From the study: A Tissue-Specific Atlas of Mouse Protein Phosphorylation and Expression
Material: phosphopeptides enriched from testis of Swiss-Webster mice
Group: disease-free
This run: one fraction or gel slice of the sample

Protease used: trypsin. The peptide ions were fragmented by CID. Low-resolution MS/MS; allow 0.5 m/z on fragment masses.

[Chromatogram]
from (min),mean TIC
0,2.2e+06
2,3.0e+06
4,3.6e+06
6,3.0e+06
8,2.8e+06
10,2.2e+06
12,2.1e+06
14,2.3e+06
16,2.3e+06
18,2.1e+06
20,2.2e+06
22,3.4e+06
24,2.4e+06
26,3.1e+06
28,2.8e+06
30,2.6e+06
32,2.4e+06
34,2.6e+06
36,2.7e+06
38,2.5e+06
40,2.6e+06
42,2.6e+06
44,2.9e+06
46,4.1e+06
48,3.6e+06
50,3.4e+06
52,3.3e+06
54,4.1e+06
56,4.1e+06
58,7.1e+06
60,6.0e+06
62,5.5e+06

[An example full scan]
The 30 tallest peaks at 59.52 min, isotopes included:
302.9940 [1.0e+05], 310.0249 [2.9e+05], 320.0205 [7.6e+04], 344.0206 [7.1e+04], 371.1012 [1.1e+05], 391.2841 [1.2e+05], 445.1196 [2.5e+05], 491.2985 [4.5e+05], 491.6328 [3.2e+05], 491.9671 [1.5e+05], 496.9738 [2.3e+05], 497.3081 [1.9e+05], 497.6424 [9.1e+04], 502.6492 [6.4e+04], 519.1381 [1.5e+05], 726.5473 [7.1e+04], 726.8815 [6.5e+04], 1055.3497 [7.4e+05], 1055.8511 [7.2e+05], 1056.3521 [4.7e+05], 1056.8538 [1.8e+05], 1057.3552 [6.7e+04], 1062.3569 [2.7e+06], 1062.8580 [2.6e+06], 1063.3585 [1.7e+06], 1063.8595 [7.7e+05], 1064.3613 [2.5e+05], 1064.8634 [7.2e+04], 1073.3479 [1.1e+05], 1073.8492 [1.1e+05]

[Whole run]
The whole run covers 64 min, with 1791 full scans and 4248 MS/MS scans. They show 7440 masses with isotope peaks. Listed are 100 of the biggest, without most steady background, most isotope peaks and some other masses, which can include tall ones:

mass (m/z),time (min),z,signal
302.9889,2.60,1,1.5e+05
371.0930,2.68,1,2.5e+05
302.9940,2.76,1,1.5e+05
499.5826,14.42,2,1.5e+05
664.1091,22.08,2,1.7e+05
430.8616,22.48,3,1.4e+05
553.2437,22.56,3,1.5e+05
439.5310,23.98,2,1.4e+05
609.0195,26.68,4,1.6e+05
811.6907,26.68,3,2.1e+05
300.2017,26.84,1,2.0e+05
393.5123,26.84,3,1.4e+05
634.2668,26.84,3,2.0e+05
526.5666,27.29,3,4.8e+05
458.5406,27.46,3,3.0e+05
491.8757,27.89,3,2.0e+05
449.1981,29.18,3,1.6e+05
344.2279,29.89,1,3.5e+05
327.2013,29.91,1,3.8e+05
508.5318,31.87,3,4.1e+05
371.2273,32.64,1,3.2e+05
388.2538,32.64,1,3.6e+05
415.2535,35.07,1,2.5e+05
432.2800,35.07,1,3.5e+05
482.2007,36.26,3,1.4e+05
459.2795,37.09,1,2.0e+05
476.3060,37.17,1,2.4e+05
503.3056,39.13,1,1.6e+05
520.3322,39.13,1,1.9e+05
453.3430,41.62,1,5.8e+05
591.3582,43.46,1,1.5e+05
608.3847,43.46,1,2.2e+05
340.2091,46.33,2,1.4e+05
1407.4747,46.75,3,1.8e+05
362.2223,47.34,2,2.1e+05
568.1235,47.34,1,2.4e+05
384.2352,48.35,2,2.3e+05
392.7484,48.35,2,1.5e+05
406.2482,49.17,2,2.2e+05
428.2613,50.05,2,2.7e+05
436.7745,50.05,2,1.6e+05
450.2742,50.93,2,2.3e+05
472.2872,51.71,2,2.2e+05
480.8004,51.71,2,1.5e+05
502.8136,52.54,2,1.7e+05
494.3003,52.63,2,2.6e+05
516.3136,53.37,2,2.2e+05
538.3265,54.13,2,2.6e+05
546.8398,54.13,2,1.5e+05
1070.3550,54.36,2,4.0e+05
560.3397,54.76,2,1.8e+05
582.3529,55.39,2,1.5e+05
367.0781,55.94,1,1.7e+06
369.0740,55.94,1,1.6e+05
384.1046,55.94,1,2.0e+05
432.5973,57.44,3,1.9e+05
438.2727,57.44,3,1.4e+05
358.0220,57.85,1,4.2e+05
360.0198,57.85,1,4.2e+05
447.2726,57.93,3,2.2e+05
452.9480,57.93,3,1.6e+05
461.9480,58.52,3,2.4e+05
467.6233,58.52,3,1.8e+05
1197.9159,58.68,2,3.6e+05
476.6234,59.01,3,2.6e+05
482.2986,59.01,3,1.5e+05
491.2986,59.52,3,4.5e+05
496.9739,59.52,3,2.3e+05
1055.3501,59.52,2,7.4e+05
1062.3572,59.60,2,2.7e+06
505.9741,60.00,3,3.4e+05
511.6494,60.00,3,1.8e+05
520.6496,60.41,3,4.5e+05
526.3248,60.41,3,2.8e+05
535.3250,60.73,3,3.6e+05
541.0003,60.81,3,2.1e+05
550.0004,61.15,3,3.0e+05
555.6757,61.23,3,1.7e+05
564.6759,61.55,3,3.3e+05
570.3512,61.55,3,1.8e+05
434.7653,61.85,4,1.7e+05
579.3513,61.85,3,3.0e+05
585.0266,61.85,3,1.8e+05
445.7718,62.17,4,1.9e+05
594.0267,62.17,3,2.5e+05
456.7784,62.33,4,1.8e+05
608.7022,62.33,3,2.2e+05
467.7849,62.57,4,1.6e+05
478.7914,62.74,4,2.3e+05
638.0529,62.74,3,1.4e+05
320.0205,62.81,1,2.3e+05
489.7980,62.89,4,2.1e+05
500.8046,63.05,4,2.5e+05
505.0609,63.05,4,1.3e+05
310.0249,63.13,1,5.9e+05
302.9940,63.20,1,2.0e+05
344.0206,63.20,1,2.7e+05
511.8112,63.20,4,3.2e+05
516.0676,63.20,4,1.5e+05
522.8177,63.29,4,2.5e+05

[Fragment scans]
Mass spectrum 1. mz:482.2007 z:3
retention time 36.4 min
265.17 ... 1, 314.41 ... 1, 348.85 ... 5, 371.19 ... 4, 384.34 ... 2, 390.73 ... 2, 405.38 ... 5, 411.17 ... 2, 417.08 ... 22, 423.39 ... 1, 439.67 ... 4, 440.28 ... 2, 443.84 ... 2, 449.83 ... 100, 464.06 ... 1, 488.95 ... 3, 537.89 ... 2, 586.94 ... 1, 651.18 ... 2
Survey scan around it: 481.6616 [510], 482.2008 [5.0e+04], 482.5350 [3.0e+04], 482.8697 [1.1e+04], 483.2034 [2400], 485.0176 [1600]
Explained peaks:
371.19: y3
348.85: b5-H3PO4++
405.38: b6-H3PO4++
488.95: b7-H3PO4++
449.83: precursor-H3PO4+++
Match: RRS(+79.97)FS(+79.97)IS(+79.97)PVR
Confidence: highly likely, 95%
Alternatives: none
From: Protein SON (Son, Q9QX47)

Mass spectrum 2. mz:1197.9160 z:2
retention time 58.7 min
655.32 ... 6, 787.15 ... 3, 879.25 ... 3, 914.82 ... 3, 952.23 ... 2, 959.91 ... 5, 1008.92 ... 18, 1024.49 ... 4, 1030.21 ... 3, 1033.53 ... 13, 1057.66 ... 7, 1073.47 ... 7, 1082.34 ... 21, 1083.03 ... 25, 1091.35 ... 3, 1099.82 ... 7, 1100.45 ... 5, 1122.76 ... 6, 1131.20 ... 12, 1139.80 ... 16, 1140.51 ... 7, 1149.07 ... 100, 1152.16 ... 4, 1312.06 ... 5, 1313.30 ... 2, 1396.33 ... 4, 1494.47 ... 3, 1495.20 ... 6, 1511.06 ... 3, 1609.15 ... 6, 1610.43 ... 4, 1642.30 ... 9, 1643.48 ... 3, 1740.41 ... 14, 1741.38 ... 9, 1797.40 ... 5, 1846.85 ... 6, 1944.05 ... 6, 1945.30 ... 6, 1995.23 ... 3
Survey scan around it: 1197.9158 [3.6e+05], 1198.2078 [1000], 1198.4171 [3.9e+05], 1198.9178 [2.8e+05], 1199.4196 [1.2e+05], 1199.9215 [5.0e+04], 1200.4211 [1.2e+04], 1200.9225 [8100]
Explained peaks:
655.32: y6
1030.21: y9
1312.06: y11
1995.23: y16
1083.03: b9
1494.47: b12
1609.15: b13
1740.41: b14
1797.40: b15
1057.66: b18++
1131.20: b19++
1152.16: b10-H3PO4
1396.33: b12-H3PO4
1511.06: b13-H3PO4
1642.30: b14-H3PO4
952.23: b17-H3PO4++
1008.92: b18-H3PO4++
1082.34: b19-H3PO4++
1149.07: precursor-H3PO4++
1643.48: b14-H3PO4 iso1
1741.38: b14 iso1
Match: AEAKEES(+79.97)EES(+79.97)DEDMGFGLFD
Confidence: almost certain, 99%
Alternatives: none
From: Large ribosomal subunit protein uL10 (Rplp0, P14869)

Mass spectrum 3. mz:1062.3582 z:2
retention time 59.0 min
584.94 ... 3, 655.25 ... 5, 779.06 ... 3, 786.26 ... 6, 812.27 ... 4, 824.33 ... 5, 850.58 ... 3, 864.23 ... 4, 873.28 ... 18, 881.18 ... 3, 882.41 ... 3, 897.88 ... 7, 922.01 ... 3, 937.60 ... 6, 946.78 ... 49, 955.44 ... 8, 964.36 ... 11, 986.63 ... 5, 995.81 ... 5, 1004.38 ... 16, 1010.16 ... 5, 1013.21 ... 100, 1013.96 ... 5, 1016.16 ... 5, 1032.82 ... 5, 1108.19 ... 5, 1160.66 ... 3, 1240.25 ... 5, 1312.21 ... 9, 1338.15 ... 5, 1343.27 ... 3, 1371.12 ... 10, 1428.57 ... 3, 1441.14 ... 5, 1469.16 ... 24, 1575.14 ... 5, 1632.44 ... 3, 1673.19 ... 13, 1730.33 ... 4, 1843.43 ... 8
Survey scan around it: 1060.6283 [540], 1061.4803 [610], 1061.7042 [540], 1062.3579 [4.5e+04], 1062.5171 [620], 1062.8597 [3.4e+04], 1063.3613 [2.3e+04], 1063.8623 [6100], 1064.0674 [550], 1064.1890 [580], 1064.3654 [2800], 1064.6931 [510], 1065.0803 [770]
Explained peaks:
786.26: y7
1016.16: y9
1312.21: y11
1108.19: b8
1338.15: b10
1469.16: b11
1673.19: b13
1730.33: b14
1843.43: b15
1343.27: y12-H3PO4
584.94: b5-H3PO4
881.18: b7-H3PO4
1010.16: b8-H3PO4
1240.25: b10-H3PO4
1371.12: b11-H3PO4
1632.44: b14-H3PO4
873.28: b15-H3PO4++
946.78: b16-H3PO4++
1013.21: precursor-H3PO4++
Match: KEES(+79.97)EES(+79.97)EDDMGFGLFD
Confidence: almost certain, 99%
Alternatives: none
From: Large ribosomal subunit protein P1 (Rplp1, P47955)

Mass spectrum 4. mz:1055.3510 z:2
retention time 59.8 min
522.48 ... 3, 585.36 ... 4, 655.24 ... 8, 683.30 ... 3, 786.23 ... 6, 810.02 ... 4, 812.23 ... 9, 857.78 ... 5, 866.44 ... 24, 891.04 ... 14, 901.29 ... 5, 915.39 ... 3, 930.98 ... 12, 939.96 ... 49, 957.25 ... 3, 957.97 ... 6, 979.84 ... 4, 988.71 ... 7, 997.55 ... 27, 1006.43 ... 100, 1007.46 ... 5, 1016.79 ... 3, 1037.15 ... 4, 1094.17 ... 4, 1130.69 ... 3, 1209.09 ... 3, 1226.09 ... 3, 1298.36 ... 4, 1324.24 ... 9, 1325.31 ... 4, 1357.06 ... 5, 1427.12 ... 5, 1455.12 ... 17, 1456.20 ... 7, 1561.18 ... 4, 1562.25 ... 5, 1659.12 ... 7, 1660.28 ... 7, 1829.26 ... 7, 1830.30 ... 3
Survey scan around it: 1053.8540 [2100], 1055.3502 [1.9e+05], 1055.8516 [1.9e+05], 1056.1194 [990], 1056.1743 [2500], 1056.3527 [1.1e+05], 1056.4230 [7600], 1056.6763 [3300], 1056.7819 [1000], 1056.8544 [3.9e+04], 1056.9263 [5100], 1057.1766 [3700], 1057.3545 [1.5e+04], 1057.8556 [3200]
Explained peaks:
655.24: y6
786.23: y7
901.29: y8
1298.36: y11
683.30: b5
812.23: b6
1094.17: b8
1209.09: b9
1324.24: b10
1455.12: b11
915.39: b15++
585.36: b5-H3PO4
1226.09: b10-H3PO4
1561.18: b13-H3PO4
866.44: b15-H3PO4++
939.96: b16-H3PO4++
1006.43: precursor-H3PO4++
1325.31: b10 iso1
1456.20: b11 iso1
1562.25: b13-H3PO4 iso1
Match: KEES(+79.97)EES(+79.97)DDDMGFGLFD
Confidence: almost certain, 99%
Alternatives: none
From: Large ribosomal subunit protein P2 (Rplp2, P99027)

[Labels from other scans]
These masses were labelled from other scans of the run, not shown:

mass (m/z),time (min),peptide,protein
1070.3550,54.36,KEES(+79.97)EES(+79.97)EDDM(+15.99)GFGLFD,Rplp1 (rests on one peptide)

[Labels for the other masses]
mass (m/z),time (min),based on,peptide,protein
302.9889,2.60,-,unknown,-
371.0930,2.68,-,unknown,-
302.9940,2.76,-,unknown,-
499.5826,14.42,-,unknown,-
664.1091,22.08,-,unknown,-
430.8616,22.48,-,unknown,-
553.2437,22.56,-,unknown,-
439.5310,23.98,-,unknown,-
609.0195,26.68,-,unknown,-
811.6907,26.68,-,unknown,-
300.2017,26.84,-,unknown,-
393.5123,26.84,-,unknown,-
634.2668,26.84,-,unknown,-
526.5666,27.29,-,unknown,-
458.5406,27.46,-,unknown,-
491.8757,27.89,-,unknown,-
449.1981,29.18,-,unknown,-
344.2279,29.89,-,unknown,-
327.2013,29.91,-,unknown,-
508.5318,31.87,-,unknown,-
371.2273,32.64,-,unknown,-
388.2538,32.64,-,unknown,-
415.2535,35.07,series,"probably an ethoxylated polymer, in a series with steps of C2H4O",-
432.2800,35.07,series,"probably an ethoxylated polymer, in a series with steps of C2H4O",-
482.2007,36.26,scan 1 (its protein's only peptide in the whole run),RRS(+79.97)FS(+79.97)IS(+79.97)PVR,Son (rests on one peptide)
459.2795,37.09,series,"probably an ethoxylated polymer, in a series with steps of C2H4O",-
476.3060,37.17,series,"probably an ethoxylated polymer, in a series with steps of C2H4O",-
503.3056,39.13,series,"probably an ethoxylated polymer, in a series with steps of C2H4O",-
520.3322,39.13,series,"probably an ethoxylated polymer, in a series with steps of C2H4O",-
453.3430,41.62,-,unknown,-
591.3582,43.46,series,"probably an ethoxylated polymer, in a series with steps of C2H4O",-
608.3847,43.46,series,"probably an ethoxylated polymer, in a series with steps of C2H4O",-
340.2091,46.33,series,"probably an ethoxylated polymer, in a series with steps of C2H4O",-
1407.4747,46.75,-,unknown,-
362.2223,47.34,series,"probably an ethoxylated polymer, in a series with steps of C2H4O",-
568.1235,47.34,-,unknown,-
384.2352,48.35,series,"probably an ethoxylated polymer, in a series with steps of C2H4O",-
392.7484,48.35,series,"probably an ethoxylated polymer, in a series with steps of C2H4O",-
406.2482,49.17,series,"probably an ethoxylated polymer, in a series with steps of C2H4O",-
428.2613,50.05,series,"probably an ethoxylated polymer, in a series with steps of C2H4O",-
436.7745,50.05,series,"probably an ethoxylated polymer, in a series with steps of C2H4O",-
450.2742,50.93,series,"probably an ethoxylated polymer, in a series with steps of C2H4O",-
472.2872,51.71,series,"probably an ethoxylated polymer, in a series with steps of C2H4O",-
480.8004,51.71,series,"probably an ethoxylated polymer, in a series with steps of C2H4O",-
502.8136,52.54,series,"probably an ethoxylated polymer, in a series with steps of C2H4O",-
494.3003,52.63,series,"probably an ethoxylated polymer, in a series with steps of C2H4O",-
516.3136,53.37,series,"probably an ethoxylated polymer, in a series with steps of C2H4O",-
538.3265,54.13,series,"probably an ethoxylated polymer, in a series with steps of C2H4O",-
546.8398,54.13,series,"probably an ethoxylated polymer, in a series with steps of C2H4O",-
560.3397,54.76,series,"probably an ethoxylated polymer, in a series with steps of C2H4O",-
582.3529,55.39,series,"probably an ethoxylated polymer, in a series with steps of C2H4O",-
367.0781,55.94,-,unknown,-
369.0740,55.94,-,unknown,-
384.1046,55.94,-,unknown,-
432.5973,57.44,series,"probably an ethoxylated polymer, in a series with steps of C2H4O",-
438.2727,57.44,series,"probably an ethoxylated polymer, in a series with steps of C2H4O",-
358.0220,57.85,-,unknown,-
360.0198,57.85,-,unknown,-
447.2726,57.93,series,"probably an ethoxylated polymer, in a series with steps of C2H4O",-
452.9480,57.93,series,"probably an ethoxylated polymer, in a series with steps of C2H4O",-
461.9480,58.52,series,"probably an ethoxylated polymer, in a series with steps of C2H4O",-
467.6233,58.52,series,"probably an ethoxylated polymer, in a series with steps of C2H4O",-
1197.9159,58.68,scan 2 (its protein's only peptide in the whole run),AEAKEES(+79.97)EES(+79.97)DEDMGFGLFD,Rplp0 (rests on one peptide)
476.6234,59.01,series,"probably an ethoxylated polymer, in a series with steps of C2H4O",-
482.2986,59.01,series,"probably an ethoxylated polymer, in a series with steps of C2H4O",-
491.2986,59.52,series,"probably an ethoxylated polymer, in a series with steps of C2H4O",-
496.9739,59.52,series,"probably an ethoxylated polymer, in a series with steps of C2H4O",-
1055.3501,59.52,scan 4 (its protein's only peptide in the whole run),KEES(+79.97)EES(+79.97)DDDMGFGLFD,Rplp2 (rests on one peptide)
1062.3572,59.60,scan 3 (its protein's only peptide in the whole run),KEES(+79.97)EES(+79.97)EDDMGFGLFD,Rplp1 (rests on one peptide)
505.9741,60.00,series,"probably an ethoxylated polymer, in a series with steps of C2H4O",-
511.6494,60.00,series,"probably an ethoxylated polymer, in a series with steps of C2H4O",-
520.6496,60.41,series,"probably an ethoxylated polymer, in a series with steps of C2H4O",-
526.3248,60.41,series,"probably an ethoxylated polymer, in a series with steps of C2H4O",-
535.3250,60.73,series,"probably an ethoxylated polymer, in a series with steps of C2H4O",-
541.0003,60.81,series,"probably an ethoxylated polymer, in a series with steps of C2H4O",-
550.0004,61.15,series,"probably an ethoxylated polymer, in a series with steps of C2H4O",-
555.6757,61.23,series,"probably an ethoxylated polymer, in a series with steps of C2H4O",-
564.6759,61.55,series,"probably an ethoxylated polymer, in a series with steps of C2H4O",-
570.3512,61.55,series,"probably an ethoxylated polymer, in a series with steps of C2H4O",-
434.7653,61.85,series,"probably an ethoxylated polymer, in a series with steps of C2H4O",-
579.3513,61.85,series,"probably an ethoxylated polymer, in a series with steps of C2H4O",-
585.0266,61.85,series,"probably an ethoxylated polymer, in a series with steps of C2H4O",-
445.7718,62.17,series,"probably an ethoxylated polymer, in a series with steps of C2H4O",-
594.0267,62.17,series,"probably an ethoxylated polymer, in a series with steps of C2H4O",-
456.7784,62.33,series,"probably an ethoxylated polymer, in a series with steps of C2H4O",-
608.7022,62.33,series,"probably an ethoxylated polymer, in a series with steps of C2H4O",-
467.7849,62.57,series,"probably an ethoxylated polymer, in a series with steps of C2H4O",-
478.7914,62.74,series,"probably an ethoxylated polymer, in a series with steps of C2H4O",-
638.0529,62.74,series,"probably an ethoxylated polymer, in a series with steps of C2H4O",-
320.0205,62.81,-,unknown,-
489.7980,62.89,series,"probably an ethoxylated polymer, in a series with steps of C2H4O",-
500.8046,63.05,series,"probably an ethoxylated polymer, in a series with steps of C2H4O",-
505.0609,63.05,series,"probably an ethoxylated polymer, in a series with steps of C2H4O",-
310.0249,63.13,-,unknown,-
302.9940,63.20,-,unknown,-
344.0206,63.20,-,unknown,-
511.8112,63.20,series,"probably an ethoxylated polymer, in a series with steps of C2H4O",-
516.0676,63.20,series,"probably an ethoxylated polymer, in a series with steps of C2H4O",-
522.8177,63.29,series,"probably an ethoxylated polymer, in a series with steps of C2H4O",-

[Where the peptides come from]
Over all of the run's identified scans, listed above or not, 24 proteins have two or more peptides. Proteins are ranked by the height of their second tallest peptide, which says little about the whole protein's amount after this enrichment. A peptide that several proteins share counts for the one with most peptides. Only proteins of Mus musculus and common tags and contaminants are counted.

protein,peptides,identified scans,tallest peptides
"Actin, cytoplasmic 2 (Actg1, P63260) (or a close relative)",6,6,9.1e+04 9.0e+04 1.9e+04
"Endoplasmic reticulum chaperone BiP (Hspa5, P20029)",2,2,6.1e+04 2.8e+04
"Microfibrillar-associated protein 1A (Mfap1a, C0HKD8)",4,6,3.6e+04 2.7e+04 2.0e+04
"Hemoglobin subunit beta-1 (Hbb-b1, P02088)",4,7,4.2e+04 1.9e+04 1.2e+04
"Albumin (Alb, P07724)",6,7,2.1e+04 1.8e+04 1.3e+04
"ATP synthase F(1) complex catalytic subunit beta, mitochondrial (Atp5f1b, P56480)",4,4,2.7e+04 1.1e+04 8700
"Vimentin (Vim, P20152)",3,4,3.8e+04 1.1e+04 8700
"Y-box-binding protein 2 (Ybx2, Q9Z2C8)",3,3,1.9e+04 1.1e+04 4700
"Hepatoma-derived growth factor-related protein 2 (Hdgfl2, Q3UMU9)",2,2,1.2e+05 9900
"Histone deacetylase 1 (Hdac1, O09106)",2,2,1.2e+04 8200
"Eukaryotic translation initiation factor 3 subunit B (Eif3b, Q8JZQ9)",3,5,1.5e+04 7200 0
"Peptidyl-prolyl cis-trans isomerase A (Ppia, P17742)",2,3,2.2e+04 7200
"Protein disulfide-isomerase A3 (Pdia3, P27773)",2,2,1.5e+04 6700
"Actin nucleation-promoting factor WASL (Wasl, Q91YD9)",2,5,1.8e+04 5800
"Serine/arginine repetitive matrix protein 2 (Srrm2, Q8BTI8)",2,2,1.6e+04 5700
"Alcohol dehydrogenase 1 (ADH1, P00330, Saccharomyces cerevisiae), a common contaminant",2,2,9700 5200
"Pericentriolar material 1 protein (Pcm1, Q9R0L6)",2,3,5600 5100
"Serine protease inhibitor A3K (Serpina3k, P07759)",2,2,6100 5000
"Heat shock cognate 71 kDa protein (Hspa8, P63017) (or a close relative)",2,2,4800 4800
"Heterogeneous nuclear ribonucleoprotein U (Hnrnpu, Q8VEK3)",2,4,4.3e+04 4300
"Enolase 1 (ENO1, P00924, Saccharomyces cerevisiae), a common contaminant",2,2,5500 3800
"Nuclear ubiquitous casein and cyclin-dependent kinase substrate 1 (Nucks1, Q80XU3)",2,2,2.6e+04 3700
"Endoplasmin (Hsp90b1, P08113)",2,2,8400 3400
"Maltose/maltodextrin-binding periplasmic protein (malE, P0AEX9, Escherichia coli)",3,4,3500 0 0